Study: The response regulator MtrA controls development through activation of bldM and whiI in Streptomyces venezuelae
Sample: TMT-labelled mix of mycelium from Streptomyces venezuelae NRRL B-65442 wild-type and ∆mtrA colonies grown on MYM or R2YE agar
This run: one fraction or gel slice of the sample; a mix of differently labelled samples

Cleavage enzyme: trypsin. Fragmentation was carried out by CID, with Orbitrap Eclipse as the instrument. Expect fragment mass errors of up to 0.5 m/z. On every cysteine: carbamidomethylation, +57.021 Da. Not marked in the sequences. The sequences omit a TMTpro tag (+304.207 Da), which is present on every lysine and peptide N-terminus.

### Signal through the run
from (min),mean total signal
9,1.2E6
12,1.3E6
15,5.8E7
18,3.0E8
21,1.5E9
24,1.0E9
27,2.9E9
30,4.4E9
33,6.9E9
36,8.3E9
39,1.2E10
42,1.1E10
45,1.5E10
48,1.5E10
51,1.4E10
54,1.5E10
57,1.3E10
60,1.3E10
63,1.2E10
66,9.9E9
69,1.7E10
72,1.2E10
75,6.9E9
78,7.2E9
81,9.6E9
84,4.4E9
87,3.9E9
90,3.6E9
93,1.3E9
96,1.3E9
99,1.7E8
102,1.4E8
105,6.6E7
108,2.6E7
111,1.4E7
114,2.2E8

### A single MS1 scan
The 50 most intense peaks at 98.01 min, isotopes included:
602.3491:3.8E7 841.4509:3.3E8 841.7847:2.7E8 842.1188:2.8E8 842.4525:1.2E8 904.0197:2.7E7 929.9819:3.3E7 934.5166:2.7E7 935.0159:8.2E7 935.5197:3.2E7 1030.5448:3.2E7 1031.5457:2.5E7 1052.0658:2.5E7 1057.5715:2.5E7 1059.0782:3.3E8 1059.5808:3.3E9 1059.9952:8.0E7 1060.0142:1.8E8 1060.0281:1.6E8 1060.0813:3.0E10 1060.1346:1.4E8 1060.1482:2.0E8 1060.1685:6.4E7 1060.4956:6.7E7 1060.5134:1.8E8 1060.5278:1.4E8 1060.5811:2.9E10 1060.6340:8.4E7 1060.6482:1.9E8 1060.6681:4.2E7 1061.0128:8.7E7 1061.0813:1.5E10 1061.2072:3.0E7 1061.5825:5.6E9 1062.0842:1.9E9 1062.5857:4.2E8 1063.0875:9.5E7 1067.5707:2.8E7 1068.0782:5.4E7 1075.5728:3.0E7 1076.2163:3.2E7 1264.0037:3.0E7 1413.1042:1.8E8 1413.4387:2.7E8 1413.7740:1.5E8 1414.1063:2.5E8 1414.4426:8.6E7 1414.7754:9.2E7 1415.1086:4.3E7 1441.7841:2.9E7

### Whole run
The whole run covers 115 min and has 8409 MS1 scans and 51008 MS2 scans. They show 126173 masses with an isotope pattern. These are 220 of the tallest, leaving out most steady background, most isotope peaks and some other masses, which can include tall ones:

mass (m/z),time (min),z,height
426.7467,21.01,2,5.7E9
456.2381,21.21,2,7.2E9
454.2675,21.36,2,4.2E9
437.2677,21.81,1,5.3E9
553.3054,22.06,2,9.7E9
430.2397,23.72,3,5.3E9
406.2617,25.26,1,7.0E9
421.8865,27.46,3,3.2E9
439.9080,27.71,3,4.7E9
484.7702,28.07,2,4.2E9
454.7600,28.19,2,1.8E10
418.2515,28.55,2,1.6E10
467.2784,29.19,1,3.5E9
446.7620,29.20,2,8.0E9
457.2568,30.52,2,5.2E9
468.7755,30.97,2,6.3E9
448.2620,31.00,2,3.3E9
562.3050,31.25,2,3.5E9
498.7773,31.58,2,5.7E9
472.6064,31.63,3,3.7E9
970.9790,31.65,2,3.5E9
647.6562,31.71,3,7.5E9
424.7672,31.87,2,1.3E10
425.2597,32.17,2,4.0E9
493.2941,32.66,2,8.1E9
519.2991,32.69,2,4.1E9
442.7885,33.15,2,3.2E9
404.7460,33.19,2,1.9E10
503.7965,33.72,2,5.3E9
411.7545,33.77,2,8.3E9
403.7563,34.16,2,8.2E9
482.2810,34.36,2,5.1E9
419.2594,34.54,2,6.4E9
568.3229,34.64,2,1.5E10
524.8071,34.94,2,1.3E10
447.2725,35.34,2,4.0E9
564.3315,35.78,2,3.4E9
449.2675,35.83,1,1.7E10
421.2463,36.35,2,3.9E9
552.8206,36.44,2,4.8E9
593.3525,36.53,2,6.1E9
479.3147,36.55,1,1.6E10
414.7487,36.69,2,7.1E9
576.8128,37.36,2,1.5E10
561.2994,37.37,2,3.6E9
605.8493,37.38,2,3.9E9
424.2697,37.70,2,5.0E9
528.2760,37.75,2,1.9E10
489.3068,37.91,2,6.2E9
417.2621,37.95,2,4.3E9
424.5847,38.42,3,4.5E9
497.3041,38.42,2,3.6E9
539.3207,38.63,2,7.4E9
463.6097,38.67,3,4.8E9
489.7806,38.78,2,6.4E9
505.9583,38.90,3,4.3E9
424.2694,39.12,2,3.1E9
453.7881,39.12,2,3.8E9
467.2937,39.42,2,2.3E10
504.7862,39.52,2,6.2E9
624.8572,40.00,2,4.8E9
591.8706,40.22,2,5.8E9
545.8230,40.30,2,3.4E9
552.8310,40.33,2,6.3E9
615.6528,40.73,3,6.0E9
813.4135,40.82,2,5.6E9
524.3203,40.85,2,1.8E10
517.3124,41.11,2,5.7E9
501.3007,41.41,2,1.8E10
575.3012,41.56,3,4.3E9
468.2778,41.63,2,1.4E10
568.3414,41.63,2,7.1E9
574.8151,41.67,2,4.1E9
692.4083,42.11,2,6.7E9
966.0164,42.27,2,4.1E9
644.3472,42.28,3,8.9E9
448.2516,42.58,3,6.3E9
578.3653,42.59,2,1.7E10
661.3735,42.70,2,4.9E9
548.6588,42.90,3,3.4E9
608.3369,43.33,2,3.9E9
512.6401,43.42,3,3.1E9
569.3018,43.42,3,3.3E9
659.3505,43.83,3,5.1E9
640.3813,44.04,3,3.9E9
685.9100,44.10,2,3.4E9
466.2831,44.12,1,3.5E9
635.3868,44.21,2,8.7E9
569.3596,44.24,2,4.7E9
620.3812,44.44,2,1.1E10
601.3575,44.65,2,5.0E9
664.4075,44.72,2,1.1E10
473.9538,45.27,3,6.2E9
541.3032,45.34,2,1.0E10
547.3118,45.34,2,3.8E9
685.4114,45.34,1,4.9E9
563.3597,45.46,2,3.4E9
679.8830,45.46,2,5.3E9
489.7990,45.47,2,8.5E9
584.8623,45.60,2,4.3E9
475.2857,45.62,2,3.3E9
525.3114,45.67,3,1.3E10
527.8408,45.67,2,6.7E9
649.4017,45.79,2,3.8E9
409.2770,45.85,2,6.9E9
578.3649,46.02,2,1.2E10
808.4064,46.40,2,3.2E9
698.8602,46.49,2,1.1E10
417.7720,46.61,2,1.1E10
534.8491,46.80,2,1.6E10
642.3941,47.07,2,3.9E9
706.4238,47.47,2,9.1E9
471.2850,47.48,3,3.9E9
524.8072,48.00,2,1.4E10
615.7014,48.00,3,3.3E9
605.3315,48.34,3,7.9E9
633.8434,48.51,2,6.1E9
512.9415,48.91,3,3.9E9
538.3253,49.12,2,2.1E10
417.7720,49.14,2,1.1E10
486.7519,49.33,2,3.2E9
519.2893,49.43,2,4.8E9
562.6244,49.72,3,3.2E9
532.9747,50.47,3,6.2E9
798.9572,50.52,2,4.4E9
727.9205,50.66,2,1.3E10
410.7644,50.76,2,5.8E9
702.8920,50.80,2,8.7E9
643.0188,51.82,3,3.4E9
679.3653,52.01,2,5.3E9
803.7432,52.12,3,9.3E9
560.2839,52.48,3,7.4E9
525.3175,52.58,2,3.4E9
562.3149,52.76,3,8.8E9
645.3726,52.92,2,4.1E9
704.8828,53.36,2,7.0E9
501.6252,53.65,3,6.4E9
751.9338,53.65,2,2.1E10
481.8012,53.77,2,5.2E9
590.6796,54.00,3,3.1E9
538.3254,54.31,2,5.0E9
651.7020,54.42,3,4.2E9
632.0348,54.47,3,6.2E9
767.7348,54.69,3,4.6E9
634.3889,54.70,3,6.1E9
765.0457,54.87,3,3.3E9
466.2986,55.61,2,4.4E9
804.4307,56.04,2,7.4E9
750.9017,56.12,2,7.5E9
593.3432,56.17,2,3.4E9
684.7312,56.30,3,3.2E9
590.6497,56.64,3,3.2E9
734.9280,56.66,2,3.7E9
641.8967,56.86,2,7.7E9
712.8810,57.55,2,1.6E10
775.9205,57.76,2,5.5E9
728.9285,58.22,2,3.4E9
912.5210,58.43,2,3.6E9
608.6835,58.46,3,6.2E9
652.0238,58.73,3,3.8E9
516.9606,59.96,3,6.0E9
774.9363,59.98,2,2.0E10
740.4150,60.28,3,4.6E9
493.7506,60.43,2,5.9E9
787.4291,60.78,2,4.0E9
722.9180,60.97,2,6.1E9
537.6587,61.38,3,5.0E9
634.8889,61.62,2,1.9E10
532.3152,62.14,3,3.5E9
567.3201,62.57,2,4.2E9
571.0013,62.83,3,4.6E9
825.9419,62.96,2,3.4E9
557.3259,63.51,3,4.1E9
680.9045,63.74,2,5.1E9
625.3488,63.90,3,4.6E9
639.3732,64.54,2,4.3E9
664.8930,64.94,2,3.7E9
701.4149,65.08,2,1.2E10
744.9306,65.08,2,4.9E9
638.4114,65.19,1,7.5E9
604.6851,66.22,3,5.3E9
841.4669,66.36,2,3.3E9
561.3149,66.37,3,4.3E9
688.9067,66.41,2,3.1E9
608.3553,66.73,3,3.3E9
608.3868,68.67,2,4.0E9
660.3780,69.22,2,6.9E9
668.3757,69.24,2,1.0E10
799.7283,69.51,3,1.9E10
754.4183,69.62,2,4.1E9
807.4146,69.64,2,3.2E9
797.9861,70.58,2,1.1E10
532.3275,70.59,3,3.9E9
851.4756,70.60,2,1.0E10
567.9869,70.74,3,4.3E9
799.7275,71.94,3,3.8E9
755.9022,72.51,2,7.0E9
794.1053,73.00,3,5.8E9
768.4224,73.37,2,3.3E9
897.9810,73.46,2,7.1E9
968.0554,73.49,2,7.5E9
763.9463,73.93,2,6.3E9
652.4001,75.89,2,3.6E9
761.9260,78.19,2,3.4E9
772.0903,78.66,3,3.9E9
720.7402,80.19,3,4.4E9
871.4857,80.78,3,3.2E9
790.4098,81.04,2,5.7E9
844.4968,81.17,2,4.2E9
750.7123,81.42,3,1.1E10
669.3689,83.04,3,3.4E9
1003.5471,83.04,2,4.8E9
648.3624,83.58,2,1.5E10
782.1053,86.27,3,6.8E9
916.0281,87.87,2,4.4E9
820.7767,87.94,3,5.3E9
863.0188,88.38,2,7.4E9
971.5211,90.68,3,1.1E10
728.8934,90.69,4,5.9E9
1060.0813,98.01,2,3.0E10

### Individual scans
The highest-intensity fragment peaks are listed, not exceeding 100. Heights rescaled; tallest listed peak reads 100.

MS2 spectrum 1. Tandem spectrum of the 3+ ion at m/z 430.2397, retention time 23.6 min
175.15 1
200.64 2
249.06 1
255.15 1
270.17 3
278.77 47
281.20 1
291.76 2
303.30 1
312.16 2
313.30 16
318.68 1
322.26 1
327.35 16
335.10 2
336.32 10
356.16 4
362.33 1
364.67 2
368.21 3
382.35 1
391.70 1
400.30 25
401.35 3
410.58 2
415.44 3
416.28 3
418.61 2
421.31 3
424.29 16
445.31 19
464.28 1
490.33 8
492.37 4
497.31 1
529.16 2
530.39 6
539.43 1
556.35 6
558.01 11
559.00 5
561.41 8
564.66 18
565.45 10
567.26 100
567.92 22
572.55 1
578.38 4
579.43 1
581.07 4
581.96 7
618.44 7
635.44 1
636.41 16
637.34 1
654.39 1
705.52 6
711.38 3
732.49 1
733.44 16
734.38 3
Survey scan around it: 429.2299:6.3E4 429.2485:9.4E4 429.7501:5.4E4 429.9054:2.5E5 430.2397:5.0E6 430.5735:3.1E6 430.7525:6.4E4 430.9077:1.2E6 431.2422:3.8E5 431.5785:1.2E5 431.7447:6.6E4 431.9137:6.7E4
Proposed sequence: GAGAGDRPAGR, probability 99%
Assignments: 200.64 y4++, 278.77 y5++, 327.35 y6-H2O++, 336.32 y6++, 400.30 y4, 401.35 y4 isotope, 424.29 prec-H2O+++, 445.31 b7++, 490.33 b3, 556.35 y5, 558.01 b10++, 561.41 b4, 618.44 b5, 711.38 y7-NH3, 733.44 b6, 734.38 b6 isotope

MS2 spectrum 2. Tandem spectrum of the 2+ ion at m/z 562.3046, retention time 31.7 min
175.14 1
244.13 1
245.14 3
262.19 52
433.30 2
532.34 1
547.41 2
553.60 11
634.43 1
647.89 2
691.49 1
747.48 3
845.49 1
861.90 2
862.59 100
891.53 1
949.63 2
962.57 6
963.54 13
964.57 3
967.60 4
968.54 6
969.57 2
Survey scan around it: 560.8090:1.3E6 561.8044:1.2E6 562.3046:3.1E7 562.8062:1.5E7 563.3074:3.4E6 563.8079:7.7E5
Proposed sequence: QNSLDSR, probability 99%
Assignments: 175.14 y1, 245.14 y2-NH3, 262.19 y2, 433.30 b1, 547.41 b2, 553.60 prec-H2O++, 634.43 b3, 747.48 b4, 845.49 b5-NH3, 862.59 b5, 949.63 b6

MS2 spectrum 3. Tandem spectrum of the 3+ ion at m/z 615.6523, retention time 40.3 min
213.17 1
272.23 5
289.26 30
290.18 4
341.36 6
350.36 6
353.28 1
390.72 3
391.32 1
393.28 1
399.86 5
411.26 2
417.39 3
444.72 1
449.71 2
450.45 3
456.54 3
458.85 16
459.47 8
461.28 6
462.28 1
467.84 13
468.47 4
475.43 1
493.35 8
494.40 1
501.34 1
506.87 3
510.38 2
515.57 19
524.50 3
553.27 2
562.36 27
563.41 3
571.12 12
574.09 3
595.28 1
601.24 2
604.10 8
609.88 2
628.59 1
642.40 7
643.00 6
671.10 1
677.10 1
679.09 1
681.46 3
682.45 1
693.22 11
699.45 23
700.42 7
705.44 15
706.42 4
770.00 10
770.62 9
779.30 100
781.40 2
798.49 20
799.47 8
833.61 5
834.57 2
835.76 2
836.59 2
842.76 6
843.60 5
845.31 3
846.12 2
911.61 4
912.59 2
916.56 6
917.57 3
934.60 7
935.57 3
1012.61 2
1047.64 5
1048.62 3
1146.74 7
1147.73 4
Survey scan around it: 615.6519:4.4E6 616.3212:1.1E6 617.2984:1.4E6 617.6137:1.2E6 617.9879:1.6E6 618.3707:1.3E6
Proposed sequence: STPDQTIVHTGDNR, probability 99%
Assignments: 272.23 y2-NH3, 289.26 y2, 350.36 y6++, 399.86 y7++, 456.54 y8++, 461.28 y4, 462.28 y4 isotope, 467.84 b6++, 493.35 b2, 494.40 b2 isotope, 506.87 y9++, 515.57 b7-H2O++, 524.50 b7++, 562.36 y5, 563.41 y5 isotope, 571.12 y10++, 574.09 b8++, 642.40 b9++, 681.46 y6-H2O, 682.45 y6-H2O isotope, 693.22 b10++, 699.45 y6, 700.42 y6 isotope, 705.44 b4, 706.42 b4 isotope, 770.00 b12-H2O++, 779.30 b12++, 798.49 y7, 799.47 y7 isotope, 833.61 b5, 834.57 b5 isotope, 911.61 y8, 912.59 y8 isotope, 916.56 b6-H2O, 934.60 b6, 935.57 b6 isotope, 1012.61 y9, 1047.64 b7, 1048.62 b7 isotope, 1146.74 b8, 1147.73 b8 isotope

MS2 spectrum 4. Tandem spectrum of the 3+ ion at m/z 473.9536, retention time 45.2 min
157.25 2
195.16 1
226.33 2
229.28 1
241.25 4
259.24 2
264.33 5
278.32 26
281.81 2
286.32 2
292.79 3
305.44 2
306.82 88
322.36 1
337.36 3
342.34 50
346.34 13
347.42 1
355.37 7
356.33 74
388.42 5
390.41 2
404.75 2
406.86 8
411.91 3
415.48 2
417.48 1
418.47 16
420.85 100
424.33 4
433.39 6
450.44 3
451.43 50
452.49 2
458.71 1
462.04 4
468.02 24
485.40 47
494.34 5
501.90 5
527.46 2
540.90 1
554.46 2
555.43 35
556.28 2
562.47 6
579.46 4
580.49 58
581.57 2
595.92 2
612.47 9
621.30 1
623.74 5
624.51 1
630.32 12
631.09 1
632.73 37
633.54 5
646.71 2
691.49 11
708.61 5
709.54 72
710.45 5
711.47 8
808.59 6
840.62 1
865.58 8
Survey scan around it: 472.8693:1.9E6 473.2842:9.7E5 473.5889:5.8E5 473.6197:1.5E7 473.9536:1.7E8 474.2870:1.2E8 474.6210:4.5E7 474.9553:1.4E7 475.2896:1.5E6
Proposed sequence: LHGVEEK, probability 99%
Assignments: 226.33 y1++, 278.32 b2++, 306.82 b3++, 355.37 y3++, 356.33 b4++, 404.75 y4++, 418.47 b1, 420.85 b5++, 451.43 y1, 452.49 y1 isotope, 468.02 prec-H2O+++, 485.40 b6++, 501.90 y6++, 527.46 a2, 555.43 b2, 556.28 b2 isotope, 562.47 y2-H2O, 580.49 y2, 581.57 y2 isotope, 612.47 b3, 691.49 y3-H2O, 709.54 y3, 710.45 y3 isotope, 711.47 b4, 808.59 y4, 840.62 b5, 865.58 y5

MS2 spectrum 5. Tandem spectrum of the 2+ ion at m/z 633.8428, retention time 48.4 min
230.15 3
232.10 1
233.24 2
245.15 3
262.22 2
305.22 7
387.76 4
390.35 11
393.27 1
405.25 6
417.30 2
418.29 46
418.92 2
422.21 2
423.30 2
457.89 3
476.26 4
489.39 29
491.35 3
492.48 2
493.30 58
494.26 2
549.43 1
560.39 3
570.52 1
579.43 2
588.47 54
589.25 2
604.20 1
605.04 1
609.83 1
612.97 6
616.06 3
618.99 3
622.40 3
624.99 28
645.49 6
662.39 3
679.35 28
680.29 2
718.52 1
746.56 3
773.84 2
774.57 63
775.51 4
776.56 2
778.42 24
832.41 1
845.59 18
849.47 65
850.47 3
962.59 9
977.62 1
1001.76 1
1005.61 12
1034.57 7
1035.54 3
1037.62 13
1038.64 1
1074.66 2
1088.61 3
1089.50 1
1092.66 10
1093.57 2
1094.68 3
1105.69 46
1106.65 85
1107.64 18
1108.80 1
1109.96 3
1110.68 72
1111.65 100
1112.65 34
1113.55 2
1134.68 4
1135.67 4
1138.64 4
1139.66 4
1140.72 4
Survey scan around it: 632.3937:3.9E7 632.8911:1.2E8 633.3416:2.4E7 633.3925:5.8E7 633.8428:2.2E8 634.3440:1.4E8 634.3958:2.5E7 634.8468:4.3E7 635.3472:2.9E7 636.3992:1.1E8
Proposed sequence: LAVGEACSR, probability 99%
Assignments: 245.15 y2-NH3, 262.22 y2, 390.35 a1, 405.25 y3-NH3, 418.29 b1, 422.21 y3, 476.26 y4-NH3, 489.39 b2, 493.30 y4, 494.26 y4 isotope, 560.39 a3, 588.47 b3, 622.40 y5, 624.99 prec-H2O++, 645.49 b4, 662.39 y6-NH3, 679.35 y6, 680.29 y6 isotope, 746.56 a5, 774.57 b5, 775.51 b5 isotope, 778.42 y7, 845.59 b6, 849.47 y8, 850.47 y8 isotope, 1005.61 b7, 1092.66 b8, 1093.57 b8 isotope

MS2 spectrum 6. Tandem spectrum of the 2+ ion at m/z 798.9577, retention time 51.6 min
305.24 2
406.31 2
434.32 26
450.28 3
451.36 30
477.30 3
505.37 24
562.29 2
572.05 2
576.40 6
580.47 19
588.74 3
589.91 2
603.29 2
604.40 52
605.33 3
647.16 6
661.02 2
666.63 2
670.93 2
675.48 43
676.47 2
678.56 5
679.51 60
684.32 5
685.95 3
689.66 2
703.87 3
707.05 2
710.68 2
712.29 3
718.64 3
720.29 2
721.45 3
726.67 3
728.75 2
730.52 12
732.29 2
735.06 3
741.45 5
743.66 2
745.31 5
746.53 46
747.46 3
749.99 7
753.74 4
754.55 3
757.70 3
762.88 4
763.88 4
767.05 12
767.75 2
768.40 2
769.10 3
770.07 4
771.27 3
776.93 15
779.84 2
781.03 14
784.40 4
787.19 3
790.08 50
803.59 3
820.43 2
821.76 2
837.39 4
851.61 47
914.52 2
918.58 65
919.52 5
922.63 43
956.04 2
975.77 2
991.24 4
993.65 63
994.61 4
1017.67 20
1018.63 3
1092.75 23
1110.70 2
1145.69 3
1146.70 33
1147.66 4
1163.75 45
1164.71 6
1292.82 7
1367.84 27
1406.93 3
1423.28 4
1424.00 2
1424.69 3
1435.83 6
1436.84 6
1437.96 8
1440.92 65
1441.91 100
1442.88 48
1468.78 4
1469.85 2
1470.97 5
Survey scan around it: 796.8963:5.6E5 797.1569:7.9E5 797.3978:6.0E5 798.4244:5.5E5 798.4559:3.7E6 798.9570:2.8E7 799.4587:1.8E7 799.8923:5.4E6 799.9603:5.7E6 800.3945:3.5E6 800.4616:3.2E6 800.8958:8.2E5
Proposed sequence: EAVAAGDVEK, probability 99%
Assignments: 406.31 a1, 434.32 b1, 451.36 y1, 477.30 a2, 505.37 b2, 576.40 a3, 580.47 y2, 604.40 b3, 605.33 b3 isotope, 675.48 b4, 676.47 b4 isotope, 679.51 y3, 746.53 b5, 747.46 b5 isotope, 790.08 prec-H2O++, 803.59 b6, 851.61 y5, 918.58 b7, 919.52 b7 isotope, 922.63 y6, 993.65 y7, 994.61 y7 isotope, 1017.67 b8, 1018.63 b8 isotope, 1092.75 y8, 1145.69 y9-H2O, 1146.70 b9, 1147.66 b9 isotope, 1163.75 y9, 1164.71 y9 isotope

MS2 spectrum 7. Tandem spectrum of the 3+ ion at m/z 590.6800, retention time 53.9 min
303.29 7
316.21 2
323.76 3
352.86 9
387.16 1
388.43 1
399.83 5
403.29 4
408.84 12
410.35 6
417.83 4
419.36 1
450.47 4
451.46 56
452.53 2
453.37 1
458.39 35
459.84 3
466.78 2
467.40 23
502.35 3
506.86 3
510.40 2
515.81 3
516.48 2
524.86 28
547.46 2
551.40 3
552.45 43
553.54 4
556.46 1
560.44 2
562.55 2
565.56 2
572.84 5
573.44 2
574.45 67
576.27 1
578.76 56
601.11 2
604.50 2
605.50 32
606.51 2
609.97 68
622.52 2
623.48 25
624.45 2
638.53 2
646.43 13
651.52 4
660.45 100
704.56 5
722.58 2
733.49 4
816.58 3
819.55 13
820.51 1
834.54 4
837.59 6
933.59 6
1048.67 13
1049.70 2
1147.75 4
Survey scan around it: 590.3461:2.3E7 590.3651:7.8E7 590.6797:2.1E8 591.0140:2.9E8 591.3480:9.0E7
Proposed sequence: NQVSTVDVATK, probability 99%
Assignments: 352.86 y4-H2O++, 408.84 b5-H2O++, 410.35 y5-H2O++, 417.83 b5++, 451.46 y1, 452.53 y1 isotope, 458.39 b6-H2O++, 459.84 y6-H2O++, 467.40 b6++, 515.81 b7-H2O++, 524.86 b7++, 552.45 y2, 553.54 y2 isotope, 574.45 b8++, 605.50 y3-H2O, 609.97 b9++, 623.48 y3, 624.45 y3 isotope, 646.43 b3, 651.52 b10-H2O++, 660.45 b10++, 704.56 y4-H2O, 722.58 y4, 733.49 b4, 816.58 b5-H2O, 819.55 y5-H2O, 820.51 y5-H2O isotope, 834.54 b5, 837.59 y5, 933.59 b6, 1048.67 b7, 1049.70 b7 isotope, 1147.75 b8

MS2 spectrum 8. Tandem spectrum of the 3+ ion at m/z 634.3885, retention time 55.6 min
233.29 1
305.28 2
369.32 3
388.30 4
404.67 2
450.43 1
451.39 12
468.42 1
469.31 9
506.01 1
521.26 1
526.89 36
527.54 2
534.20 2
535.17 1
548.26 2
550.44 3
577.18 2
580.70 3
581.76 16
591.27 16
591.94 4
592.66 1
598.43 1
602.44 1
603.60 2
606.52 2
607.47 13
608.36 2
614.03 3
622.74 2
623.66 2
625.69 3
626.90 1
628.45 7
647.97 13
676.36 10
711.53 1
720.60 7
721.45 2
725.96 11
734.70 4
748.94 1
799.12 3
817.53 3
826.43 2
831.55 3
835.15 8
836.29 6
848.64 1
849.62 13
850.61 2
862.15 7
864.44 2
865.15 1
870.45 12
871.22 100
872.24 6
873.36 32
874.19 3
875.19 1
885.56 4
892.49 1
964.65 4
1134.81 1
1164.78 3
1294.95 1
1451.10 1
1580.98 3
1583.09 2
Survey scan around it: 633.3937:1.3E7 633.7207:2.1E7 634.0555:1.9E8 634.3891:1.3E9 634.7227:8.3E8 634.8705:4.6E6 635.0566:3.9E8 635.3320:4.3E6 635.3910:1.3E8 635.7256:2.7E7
Proposed sequence: KEAEDIGVK, probability 99%
Assignments: 369.32 b1++, 451.39 y1, 469.31 b3++, 550.44 y2, 591.27 b5++, 607.47 y3, 608.36 y3 isotope, 628.45 prec-H2O+++, 647.97 b6++, 676.36 b7++, 720.60 y4, 721.45 y4 isotope, 725.96 b8++, 817.53 y5-H2O, 849.62 b2-NH3, 850.61 b2-NH3 isotope, 964.65 y6, 1164.78 y8

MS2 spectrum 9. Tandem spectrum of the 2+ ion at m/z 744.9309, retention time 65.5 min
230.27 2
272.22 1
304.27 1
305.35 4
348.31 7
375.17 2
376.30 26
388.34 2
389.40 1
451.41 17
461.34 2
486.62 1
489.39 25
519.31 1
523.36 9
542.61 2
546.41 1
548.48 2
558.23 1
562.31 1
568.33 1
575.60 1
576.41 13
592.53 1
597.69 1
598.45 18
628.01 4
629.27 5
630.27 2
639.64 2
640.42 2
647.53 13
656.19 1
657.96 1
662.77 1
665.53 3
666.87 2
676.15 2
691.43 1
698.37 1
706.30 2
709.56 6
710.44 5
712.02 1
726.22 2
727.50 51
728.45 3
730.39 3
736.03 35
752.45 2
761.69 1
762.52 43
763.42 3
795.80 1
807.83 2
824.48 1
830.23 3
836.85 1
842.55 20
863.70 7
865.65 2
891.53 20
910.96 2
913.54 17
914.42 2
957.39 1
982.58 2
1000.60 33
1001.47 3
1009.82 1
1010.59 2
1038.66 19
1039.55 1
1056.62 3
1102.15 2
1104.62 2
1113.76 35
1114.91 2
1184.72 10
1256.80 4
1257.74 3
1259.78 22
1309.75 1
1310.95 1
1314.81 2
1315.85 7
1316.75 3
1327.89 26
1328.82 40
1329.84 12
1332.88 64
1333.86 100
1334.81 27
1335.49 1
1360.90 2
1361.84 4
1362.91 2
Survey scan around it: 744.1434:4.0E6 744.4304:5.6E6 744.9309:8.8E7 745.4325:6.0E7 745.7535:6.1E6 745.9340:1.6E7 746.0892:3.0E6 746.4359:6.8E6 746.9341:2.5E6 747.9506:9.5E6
Proposed sequence: ALSADEFK, probability 99%
Assignments: 348.31 a1, 376.30 b1, 451.41 y1, 461.34 a2, 489.39 b2, 576.41 b3, 598.45 y2, 647.53 b4, 709.56 y3-H2O, 727.50 y3, 728.45 y3 isotope, 736.03 prec-H2O++, 762.52 b5, 763.42 b5 isotope, 842.55 y4, 891.53 b6, 913.54 y5, 914.42 y5 isotope, 982.58 y6-H2O, 1000.60 y6, 1001.47 y6 isotope, 1038.66 b7, 1039.55 b7 isotope, 1113.76 y7, 1114.91 y7 isotope

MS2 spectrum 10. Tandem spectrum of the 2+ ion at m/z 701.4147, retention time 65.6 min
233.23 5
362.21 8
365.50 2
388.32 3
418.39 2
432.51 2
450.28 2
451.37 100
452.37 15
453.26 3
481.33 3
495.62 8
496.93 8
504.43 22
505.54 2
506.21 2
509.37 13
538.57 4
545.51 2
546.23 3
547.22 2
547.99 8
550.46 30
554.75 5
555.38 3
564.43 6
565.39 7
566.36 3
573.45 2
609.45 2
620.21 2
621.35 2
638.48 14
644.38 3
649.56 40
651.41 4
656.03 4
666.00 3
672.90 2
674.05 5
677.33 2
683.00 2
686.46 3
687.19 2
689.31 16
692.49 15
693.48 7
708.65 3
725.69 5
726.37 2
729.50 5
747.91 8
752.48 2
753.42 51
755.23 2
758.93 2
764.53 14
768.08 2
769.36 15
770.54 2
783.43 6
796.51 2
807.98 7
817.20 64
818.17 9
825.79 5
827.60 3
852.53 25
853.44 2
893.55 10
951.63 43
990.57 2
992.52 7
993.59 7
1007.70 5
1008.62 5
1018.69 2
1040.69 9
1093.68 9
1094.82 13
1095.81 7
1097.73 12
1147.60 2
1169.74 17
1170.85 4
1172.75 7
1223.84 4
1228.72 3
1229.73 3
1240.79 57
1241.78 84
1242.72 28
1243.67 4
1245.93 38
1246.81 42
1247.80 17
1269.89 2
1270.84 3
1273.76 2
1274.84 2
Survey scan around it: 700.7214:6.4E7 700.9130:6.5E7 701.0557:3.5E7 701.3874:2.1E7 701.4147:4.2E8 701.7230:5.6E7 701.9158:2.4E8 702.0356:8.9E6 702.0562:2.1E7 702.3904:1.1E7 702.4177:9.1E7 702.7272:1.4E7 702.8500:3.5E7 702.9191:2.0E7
Proposed sequence: GFEDVVK, probability 99%
Assignments: 362.21 b1, 451.37 y1, 452.37 y1 isotope, 481.33 a2, 509.37 b2, 550.46 y2, 638.48 b3, 649.56 y3, 692.49 prec-H2O++, 753.42 b4, 764.53 y4, 852.53 b5, 853.44 b5 isotope, 893.55 y5, 951.63 b6, 1040.69 y6

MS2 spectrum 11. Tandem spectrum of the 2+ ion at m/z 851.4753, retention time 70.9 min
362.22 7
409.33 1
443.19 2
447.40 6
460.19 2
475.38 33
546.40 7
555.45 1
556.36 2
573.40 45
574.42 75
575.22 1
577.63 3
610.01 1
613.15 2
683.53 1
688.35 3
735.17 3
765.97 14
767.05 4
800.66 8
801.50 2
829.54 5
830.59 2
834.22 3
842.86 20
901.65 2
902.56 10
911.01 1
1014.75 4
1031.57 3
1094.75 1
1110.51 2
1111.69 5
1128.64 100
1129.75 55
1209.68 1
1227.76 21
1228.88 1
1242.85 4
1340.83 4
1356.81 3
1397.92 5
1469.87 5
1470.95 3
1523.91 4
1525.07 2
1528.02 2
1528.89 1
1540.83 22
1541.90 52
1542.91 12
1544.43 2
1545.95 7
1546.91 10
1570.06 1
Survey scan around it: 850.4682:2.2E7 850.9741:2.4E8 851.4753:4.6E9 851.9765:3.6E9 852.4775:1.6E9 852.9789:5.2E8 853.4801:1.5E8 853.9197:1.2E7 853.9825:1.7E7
Proposed sequence: GLVPETIEVNGNR, probability 99%
Assignments: 362.22 b1, 447.40 a2, 475.38 b2, 546.40 a3, 574.42 b3, 575.22 b3 isotope, 688.35 y6, 800.66 b5, 842.86 prec-H2O++, 901.65 b6, 902.56 y8, 1014.75 b7, 1031.57 y9, 1111.69 y10-NH3, 1128.64 y10, 1129.75 y10 isotope, 1209.68 y11-H2O, 1227.76 y11, 1228.88 y11 isotope, 1242.85 b9, 1340.83 y12, 1356.81 b10, 1528.02 b12, 1528.89 b12 isotope

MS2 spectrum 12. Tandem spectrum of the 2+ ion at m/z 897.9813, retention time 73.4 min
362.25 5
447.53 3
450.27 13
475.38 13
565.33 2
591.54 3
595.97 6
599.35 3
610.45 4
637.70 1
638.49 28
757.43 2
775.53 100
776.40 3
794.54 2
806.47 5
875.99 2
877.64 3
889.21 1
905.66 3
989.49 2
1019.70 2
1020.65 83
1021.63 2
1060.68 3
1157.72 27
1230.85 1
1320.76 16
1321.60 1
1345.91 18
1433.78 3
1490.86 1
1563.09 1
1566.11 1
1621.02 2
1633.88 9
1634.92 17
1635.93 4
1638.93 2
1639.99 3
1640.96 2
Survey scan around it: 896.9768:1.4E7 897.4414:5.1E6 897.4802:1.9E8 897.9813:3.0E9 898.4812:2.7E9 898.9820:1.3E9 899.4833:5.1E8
Proposed sequence: GIYPAVDPLDSTSR, probability 99%
Assignments: 362.25 b1, 447.53 a2, 450.27 y4, 475.38 b2, 565.33 y5, 610.45 a3, 638.49 b3, 775.53 y7, 776.40 y7 isotope, 806.47 b5, 877.64 a6, 905.66 b6, 1020.65 b7, 1021.63 b7 isotope, 1060.68 y10, 1157.72 y11, 1230.85 b9, 1320.76 y12, 1321.60 y12 isotope, 1345.91 b10, 1433.78 y13, 1621.02 b13

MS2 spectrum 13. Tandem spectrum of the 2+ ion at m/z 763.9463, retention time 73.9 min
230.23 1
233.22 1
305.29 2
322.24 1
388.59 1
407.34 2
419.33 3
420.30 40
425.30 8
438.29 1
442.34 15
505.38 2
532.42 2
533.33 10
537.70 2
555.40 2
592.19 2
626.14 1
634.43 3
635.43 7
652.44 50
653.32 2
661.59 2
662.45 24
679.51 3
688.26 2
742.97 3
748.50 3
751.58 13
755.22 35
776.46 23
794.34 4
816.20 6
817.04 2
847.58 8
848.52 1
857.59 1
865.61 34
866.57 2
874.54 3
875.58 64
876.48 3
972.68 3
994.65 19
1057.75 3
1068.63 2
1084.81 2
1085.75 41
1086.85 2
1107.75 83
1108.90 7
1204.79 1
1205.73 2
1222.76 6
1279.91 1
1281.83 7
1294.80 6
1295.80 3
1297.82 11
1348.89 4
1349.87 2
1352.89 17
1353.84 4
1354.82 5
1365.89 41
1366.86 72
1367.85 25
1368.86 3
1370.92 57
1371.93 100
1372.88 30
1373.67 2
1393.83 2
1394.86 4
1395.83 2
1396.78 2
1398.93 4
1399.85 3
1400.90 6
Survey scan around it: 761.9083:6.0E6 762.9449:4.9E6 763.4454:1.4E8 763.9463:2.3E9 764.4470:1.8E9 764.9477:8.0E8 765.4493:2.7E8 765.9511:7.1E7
Proposed sequence: DLENVPLPVAR, probability 99%
Assignments: 420.30 b1, 425.30 y4-NH3, 442.34 y4, 505.38 a2, 533.33 b2, 555.40 y5, 635.43 y6-NH3, 652.44 y6, 653.32 y6 isotope, 662.45 b3, 748.50 a4, 751.58 y7, 755.22 prec-H2O++, 776.46 b4, 847.58 a5 or y8-H2O, 857.59 b5-H2O, 865.61 y8, 866.57 y8 isotope, 875.58 b5, 876.48 b5 isotope, 972.68 b6, 994.65 y9, 1057.75 a7, 1068.63 b7-NH3, 1085.75 b7, 1086.85 b7 isotope, 1107.75 y10, 1108.90 y10 isotope, 1281.83 b9, 1352.89 b10, 1353.84 b10 isotope

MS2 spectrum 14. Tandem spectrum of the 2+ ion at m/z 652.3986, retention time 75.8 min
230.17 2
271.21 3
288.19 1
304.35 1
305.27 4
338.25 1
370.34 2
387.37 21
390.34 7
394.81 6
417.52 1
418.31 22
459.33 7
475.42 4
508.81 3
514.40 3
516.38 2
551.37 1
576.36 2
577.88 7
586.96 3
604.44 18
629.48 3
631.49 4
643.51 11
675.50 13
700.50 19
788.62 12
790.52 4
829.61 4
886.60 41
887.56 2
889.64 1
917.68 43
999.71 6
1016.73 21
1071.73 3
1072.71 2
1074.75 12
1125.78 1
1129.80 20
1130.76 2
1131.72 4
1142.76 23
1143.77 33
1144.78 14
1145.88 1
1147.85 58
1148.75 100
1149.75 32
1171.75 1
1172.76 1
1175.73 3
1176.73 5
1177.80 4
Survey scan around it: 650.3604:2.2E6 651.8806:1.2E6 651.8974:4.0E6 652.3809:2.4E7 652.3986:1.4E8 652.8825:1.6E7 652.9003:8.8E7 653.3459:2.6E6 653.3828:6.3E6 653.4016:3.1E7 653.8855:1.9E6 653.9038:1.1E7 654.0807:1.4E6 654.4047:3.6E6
Proposed sequence: LGEAIEVIR, probability 99%
Assignments: 271.21 y2-NH3, 370.34 y3-NH3, 387.37 y3, 390.34 a1, 418.31 b1, 475.42 b2, 516.38 y4, 604.44 b3, 629.48 y5, 643.51 prec-H2O++, 675.50 b4, 700.50 y6, 788.62 b5, 829.61 y7, 886.60 y8, 887.56 y8 isotope, 917.68 b6, 999.71 b7-NH3, 1016.73 b7, 1129.80 b8, 1130.76 b8 isotope

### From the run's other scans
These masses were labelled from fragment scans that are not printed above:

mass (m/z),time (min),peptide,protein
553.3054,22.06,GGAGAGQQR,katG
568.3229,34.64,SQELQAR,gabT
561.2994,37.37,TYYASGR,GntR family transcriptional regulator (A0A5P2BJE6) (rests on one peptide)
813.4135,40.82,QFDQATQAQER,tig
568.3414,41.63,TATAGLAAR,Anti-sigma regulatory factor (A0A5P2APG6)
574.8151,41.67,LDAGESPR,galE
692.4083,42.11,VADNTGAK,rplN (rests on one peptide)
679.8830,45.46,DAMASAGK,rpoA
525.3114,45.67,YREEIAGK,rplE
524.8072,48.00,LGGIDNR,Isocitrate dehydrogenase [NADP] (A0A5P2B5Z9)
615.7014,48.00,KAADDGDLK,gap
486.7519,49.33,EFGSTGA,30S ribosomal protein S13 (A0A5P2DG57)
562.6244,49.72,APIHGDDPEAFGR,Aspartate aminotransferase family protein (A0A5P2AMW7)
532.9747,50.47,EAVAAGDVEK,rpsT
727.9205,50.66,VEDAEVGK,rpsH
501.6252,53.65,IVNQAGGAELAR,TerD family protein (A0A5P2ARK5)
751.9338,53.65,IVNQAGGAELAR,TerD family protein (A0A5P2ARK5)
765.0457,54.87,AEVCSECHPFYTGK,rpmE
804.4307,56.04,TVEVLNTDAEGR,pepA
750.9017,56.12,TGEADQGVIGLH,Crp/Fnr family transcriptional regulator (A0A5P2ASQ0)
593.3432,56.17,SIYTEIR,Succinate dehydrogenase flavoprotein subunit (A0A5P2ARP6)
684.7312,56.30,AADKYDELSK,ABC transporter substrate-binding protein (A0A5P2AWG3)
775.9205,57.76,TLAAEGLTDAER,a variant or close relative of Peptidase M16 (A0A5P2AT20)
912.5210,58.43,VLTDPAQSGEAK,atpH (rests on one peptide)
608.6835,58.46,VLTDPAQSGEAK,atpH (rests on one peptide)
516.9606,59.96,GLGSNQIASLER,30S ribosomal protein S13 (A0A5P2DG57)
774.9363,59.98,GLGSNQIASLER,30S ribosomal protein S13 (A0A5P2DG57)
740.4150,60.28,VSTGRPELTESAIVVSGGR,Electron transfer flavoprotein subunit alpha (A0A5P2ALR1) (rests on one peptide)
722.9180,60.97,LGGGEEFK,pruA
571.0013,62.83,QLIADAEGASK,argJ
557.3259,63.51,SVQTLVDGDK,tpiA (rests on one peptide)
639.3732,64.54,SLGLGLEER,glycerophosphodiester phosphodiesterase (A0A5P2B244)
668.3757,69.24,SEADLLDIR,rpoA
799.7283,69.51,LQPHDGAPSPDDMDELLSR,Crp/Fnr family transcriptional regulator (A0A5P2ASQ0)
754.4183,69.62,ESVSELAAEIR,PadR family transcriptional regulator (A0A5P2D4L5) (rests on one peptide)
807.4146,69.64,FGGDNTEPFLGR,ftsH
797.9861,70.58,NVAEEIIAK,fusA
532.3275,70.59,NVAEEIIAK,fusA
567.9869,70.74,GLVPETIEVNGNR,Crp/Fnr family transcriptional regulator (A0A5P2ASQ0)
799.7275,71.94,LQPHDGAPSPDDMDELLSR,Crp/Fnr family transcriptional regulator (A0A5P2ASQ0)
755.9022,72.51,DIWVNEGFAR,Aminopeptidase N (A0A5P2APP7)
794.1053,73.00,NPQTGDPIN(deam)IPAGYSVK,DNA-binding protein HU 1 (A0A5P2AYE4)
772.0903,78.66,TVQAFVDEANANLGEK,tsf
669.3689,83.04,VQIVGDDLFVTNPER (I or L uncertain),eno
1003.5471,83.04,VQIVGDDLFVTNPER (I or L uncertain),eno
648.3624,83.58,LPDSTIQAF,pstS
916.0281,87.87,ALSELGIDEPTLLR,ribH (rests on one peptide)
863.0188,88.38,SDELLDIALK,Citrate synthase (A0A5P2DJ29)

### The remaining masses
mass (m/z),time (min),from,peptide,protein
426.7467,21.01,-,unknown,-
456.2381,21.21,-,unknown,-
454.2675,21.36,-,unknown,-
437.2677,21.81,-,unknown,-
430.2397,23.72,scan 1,GAGAGDRPAGR,rpsC
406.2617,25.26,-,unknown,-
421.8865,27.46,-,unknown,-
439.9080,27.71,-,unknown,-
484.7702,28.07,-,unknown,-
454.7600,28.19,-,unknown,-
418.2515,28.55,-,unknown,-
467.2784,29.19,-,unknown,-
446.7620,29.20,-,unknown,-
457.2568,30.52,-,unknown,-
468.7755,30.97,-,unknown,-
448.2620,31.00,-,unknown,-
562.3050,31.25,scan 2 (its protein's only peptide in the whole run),QNSLDSR,lepB (rests on one peptide)
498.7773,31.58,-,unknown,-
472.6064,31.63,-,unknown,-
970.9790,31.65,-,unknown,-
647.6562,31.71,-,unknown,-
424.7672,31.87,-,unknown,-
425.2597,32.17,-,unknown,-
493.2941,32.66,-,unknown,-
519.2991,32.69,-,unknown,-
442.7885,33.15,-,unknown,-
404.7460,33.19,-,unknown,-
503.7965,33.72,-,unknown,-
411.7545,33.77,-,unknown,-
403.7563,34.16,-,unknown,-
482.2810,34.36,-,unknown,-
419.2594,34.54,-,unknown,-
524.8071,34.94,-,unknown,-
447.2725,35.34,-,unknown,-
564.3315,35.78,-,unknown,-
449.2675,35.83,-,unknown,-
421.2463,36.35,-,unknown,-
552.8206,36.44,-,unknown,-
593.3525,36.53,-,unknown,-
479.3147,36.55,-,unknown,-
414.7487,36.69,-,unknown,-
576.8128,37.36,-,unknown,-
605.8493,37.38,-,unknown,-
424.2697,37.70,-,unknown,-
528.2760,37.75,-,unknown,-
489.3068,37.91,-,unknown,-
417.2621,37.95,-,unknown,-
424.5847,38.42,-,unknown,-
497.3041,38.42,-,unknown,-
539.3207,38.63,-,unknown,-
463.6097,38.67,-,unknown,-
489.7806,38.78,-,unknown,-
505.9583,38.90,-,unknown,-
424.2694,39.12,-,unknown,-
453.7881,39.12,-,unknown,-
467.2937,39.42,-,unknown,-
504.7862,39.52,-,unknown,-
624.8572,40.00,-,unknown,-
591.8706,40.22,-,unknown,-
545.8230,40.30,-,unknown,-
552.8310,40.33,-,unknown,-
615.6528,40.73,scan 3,STPDQTIVHTGDNR,TerD family protein (A0A5P2ARK5)
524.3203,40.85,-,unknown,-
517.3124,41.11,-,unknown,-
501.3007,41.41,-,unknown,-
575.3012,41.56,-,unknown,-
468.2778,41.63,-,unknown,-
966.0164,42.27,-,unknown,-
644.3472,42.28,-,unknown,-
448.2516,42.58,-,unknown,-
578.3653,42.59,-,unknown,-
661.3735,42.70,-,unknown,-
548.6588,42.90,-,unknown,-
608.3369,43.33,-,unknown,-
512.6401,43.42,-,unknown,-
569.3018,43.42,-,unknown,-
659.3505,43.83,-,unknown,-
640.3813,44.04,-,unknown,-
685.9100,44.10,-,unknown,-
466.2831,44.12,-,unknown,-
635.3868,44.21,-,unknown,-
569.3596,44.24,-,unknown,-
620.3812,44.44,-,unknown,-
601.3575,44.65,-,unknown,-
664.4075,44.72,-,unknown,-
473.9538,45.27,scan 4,LHGVEEK,Transcriptional regulator (A0A5P2B0H7)
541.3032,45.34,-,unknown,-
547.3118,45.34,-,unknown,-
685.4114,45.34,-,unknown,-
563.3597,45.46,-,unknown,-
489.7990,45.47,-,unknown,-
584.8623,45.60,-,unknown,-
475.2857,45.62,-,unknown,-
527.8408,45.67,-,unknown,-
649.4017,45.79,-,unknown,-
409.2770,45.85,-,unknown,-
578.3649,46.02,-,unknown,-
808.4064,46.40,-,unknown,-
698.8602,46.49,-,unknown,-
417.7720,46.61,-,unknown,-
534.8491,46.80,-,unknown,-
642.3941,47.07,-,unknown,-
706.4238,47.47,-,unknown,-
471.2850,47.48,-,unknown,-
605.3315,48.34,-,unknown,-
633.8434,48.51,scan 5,LAVGEACSR,ATP-binding protein (A0A5P2AYZ8)
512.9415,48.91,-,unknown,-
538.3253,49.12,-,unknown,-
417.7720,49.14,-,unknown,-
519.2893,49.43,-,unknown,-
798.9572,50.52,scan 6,EAVAAGDVEK,rpsT
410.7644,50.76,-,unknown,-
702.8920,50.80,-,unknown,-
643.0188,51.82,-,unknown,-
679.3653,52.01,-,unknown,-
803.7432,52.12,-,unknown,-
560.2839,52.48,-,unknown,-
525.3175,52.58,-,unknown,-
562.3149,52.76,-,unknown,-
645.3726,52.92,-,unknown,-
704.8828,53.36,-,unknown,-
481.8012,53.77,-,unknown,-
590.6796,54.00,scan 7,NQVSTVDVATK,"L,D-TPase catalytic domain-containing protein (A0A5P2ATG8)"
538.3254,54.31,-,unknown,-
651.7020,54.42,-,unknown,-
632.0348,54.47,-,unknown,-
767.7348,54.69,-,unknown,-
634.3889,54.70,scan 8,KEAEDIGVK,Flagellar basal body-associated protein FliL (A0A5P2DAL8)
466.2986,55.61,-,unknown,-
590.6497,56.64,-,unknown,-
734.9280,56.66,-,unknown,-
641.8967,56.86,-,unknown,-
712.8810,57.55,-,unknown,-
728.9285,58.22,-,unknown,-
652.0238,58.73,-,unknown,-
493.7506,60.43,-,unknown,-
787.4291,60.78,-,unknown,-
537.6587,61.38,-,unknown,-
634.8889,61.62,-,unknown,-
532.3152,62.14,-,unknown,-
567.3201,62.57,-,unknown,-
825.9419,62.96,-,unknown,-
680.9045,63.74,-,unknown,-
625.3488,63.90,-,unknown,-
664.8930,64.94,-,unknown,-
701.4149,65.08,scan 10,GFEDVVK,Xaa-Pro aminopeptidase (A0A5P2ATS3)
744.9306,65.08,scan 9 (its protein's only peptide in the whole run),ALSADEFK,rplJ (rests on one peptide)
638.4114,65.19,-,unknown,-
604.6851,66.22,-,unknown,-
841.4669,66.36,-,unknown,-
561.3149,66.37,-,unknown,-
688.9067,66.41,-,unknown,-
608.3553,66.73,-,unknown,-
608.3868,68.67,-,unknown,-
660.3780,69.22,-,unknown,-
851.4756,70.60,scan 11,GLVPETIEVNGNR,Crp/Fnr family transcriptional regulator (A0A5P2ASQ0)
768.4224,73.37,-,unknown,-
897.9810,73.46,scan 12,GIYPAVDPLDSTSR,atpD
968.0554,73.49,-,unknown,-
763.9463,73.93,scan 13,DLENVPLPVAR,Mannose-1-phosphate guanyltransferase (A0A5P2AYL2)
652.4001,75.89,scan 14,LGEAIEVIR,TIGR03842 family LLM class F420-dependent oxidoreductase (A0A5P2DRI3)
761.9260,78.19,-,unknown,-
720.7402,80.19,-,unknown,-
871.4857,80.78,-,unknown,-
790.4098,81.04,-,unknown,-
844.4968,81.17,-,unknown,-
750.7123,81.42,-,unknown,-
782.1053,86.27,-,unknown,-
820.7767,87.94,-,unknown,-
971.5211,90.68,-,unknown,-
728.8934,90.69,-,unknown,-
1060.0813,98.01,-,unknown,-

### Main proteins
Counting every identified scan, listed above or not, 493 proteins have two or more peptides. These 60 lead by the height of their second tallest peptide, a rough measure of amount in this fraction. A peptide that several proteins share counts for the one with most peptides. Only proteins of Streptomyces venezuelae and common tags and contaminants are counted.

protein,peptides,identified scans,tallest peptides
"Crp/Fnr family transcriptional regulator (DEJ46_12835, A0A5P2ASQ0)",10,89,1.9E10 1.0E10 7.5E9
"TerD family protein (DEJ46_17835, A0A5P2ARK5)",11,33,2.1E10 6.0E9 7.8E8
"DNA-directed RNA polymerase subunit alpha (rpoA, A0A5P2DM93)",7,25,1.0E10 5.3E9 5.0E8
"30S ribosomal protein S13 (DEJ51_05480, A0A5P2DG57)",2,8,2.0E10 3.2E9
"Elongation factor Ts (tsf, A0A5P2AMX8)",13,52,3.9E9 2.7E9 3.4E7
"ATP-dependent zinc metalloprotease FtsH (ftsH, A0A5P2ATU7)",21,36,3.2E9 2.7E9 1.3E9
"Elongation factor G (fusA, A0A5P2AW13)",13,35,1.1E10 2.6E9 2.1E9
"Serine hydroxymethyltransferase (glyA, A0A5P2AU07)",2,5,3.0E9 2.5E9
"Elongation factor Tu (tuf, A0A5P2BKF2)",22,74,2.4E9 2.2E9 1.4E9
"Aminopeptidase N (DEJ46_06865, A0A5P2APP7)",6,63,7.0E9 1.7E9 1.3E8
"Trigger factor (tig, A0A5P2AVH4)",7,12,5.6E9 1.7E9 1.1E9
"Chaperonin GroEL (groL, A0A5P2ART4)",15,18,1.8E9 1.5E9 6.2E8
"Cobaltochelatase subunit CobN (DEJ46_20610, A0A5P2AWD5)",7,11,2.0E9 1.5E9 1.0E8
"Chaperonin GroEL (groL, A0A5P2AT64)",25,79,2.0E9 1.4E9 9.7E8
"NDP-hexose 4-ketoreductase (DEJ49_20595, A0A5P2CJW6)",18,33,1.7E9 1.4E9 1.2E9
"Isocitrate dehydrogenase [NADP] (DEJ46_35515, A0A5P2B5Z9)",6,11,1.4E10 1.4E9 4.7E8
"ATP synthase subunit alpha (atpA, A0A5P2ANE4)",18,115,2.0E9 1.3E9 1.2E9
"Enolase (eno, A0A5P2AUT9)",14,32,3.4E9 1.3E9 9.9E8
"Phosphate-binding protein (pstS, A0A5P2ATI4)",13,20,1.5E10 1.3E9 1.8E8
"Proteasome subunit alpha (prcA, A0A5P2AXZ0)",7,10,1.4E9 1.3E9 2.9E8
"Large ribosomal subunit protein uL5 (rplE, A0A5P2AQB9)",6,13,1.3E10 1.0E9 4.0E8
"Phenylacetic acid degradation protein PaaN (paaN, A0A5P2AS75)",4,7,1.2E9 1.0E9 3.9E8
"Protein translocase subunit SecA (secA, A0A5P2CGK8)",9,16,1.1E9 9.9E8 1.2E8
"Arginine biosynthesis bifunctional protein ArgJ (argJ, A0A5P2D9A4)",5,16,4.6E9 9.5E8 4.4E8
"Probable cytosol aminopeptidase (pepA, A0A5P2BC10)",5,35,7.4E9 9.1E8 7.4E7
"Nucleotide-binding protein DEJ46_16075 (DEJ46_16075, A0A5P2AW74)",4,5,2.7E9 8.7E8 2.6E8
"DNA-directed RNA polymerase subunit beta (rpoB, A0A5P2AQG2)",17,33,1.8E9 8.6E8 6.5E8
"Electron transfer flavoprotein subunit alpha (DEJ46_34775, A0A5P2AZG6)",7,7,8.9E8 8.3E8 1.2E8
"Transcriptional regulatory protein PdtaR (DEJ47_09075, A0A5P2BE13)",3,13,1.0E9 7.4E8 1.8E7
"Preprotein translocase subunit YajC (yajC, A0A5P2AY93)",7,10,8.7E8 7.2E8 1.1E8
"Transcriptional regulator (DEJ46_32650, A0A5P2B0H7)",4,8,6.2E9 7.1E8 3.7E8
"Chaperone protein DnaK (dnaK, A0A5P2ATA7)",13,18,2.2E9 6.2E8 1.6E8
"Mannose-1-phosphate guanyltransferase (DEJ46_33195, A0A5P2AYL2)",8,12,6.3E9 6.2E8 1.8E8
"Anti-sigma factor antagonist (DEJ46_21615, A0A5P2AV06)",5,5,2.1E9 6.2E8 1.9E8
"Large ribosomal subunit protein uL2 (rplB, A0A5P2DLZ8)",6,11,6.5E8 6.0E8 3.4E7
"DNA polymerase I (polA, A0A5P2AXP1)",6,10,1.1E9 5.6E8 7.1E7
"Large ribosomal subunit protein uL11 (rplK, A0A5P1ZQF3)",3,9,3.9E9 5.6E8 5.6E6
"AAA ATPase forming ring-shaped complexes (arc, A0A5P2DX61)",12,22,2.6E9 5.5E8 1.6E8
"Citrate synthase (DEJ51_11445, A0A5P2DJ29)",4,18,7.4E9 5.5E8 7.0E7
"Keratin, type I cytoskeletal 9 (KRT9, P35527, Homo sapiens), a common contaminant",4,5,8.2E8 5.3E8 2.6E8
"DNA-directed RNA polymerase subunit beta' (rpoC, A0A5P2AQ25)",6,12,7.1E8 5.2E8 2.6E8
"L,D-TPase catalytic domain-containing protein (DEJ46_14415, A0A5P2ATG8)",6,14,3.1E9 5.1E8 4.6E7
"Cellulose-binding protein (DEJ50_10555, A0A5P2D4E7)",10,15,5.4E8 4.9E8 7.0E7
"S-adenosylmethionine synthase (metK, A0A5P2ARG6)",5,7,7.7E8 4.9E8 2.7E8
"3-hydroxyacyl-CoA dehydrogenase (DEJ46_20090, A0A5P2ASP3)",4,5,5.6E8 4.9E8 7.9E7
"Glutamine synthetase (DEJ46_28785, A0A5P2B2P3)",2,5,6.2E8 4.6E8
"Glucose-6-phosphate 1-dehydrogenase (zwf, A0A5P2AXC4)",6,7,4.6E8 4.5E8 1.2E8
"Acyl-CoA dehydrogenase (DEJ51_32375, A0A5P2E048)",2,3,1.6E9 4.4E8
"Vitamin B12-dependent ribonucleotide reductase (DEJ46_10215, A0A5P2AMX3)",8,17,1.8E9 4.3E8 5.6E7
"Thymidylate kinase (tmk, A0A5P2AV14)",6,7,5.3E8 4.3E8 1.9E8
"PAS domain S-box protein (DEJ51_24700, A0A5P2DPJ5)",2,2,1.0E9 4.2E8
"ATP synthase subunit beta (atpD, A0A5P2AQB1)",8,18,7.1E9 3.9E8 3.4E8
"Non-ribosomal peptide synthetase (DEJ46_35310, A0A5P2B0C8)",12,14,4.5E8 3.9E8 3.8E8
"Keratin, type I cytoskeletal 10 (KRT10, P13645, Homo sapiens), a common contaminant",5,9,6.3E8 3.8E8 5.3E7
"Xaa-Pro aminopeptidase (DEJ46_19355, A0A5P2ATS3)",8,13,1.2E10 3.6E8 1.2E8
"Aldehyde dehydrogenase (DEJ46_10850, A0A5P2ANV9)",5,7,7.6E8 3.6E8 1.1E8
"Decarboxylating 6-phosphogluconate dehydrogenase (gnd, A0A5P2ASB5)",9,14,6.2E8 3.5E8 1.3E8
"Ketol-acid reductoisomerase (NADP(+)) (ilvC, A0A5P2AN02)",3,14,2.7E9 3.5E8 2.8E6
"D-3-phosphoglycerate dehydrogenase (DEJ50_09900, A0A5P2D4P2)",7,9,1.6E9 3.5E8 2.7E7
"Tricorn protease homolog (DEJ50_13325, A0A5P2D5W1)",5,9,1.9E9 3.5E8 6.6E7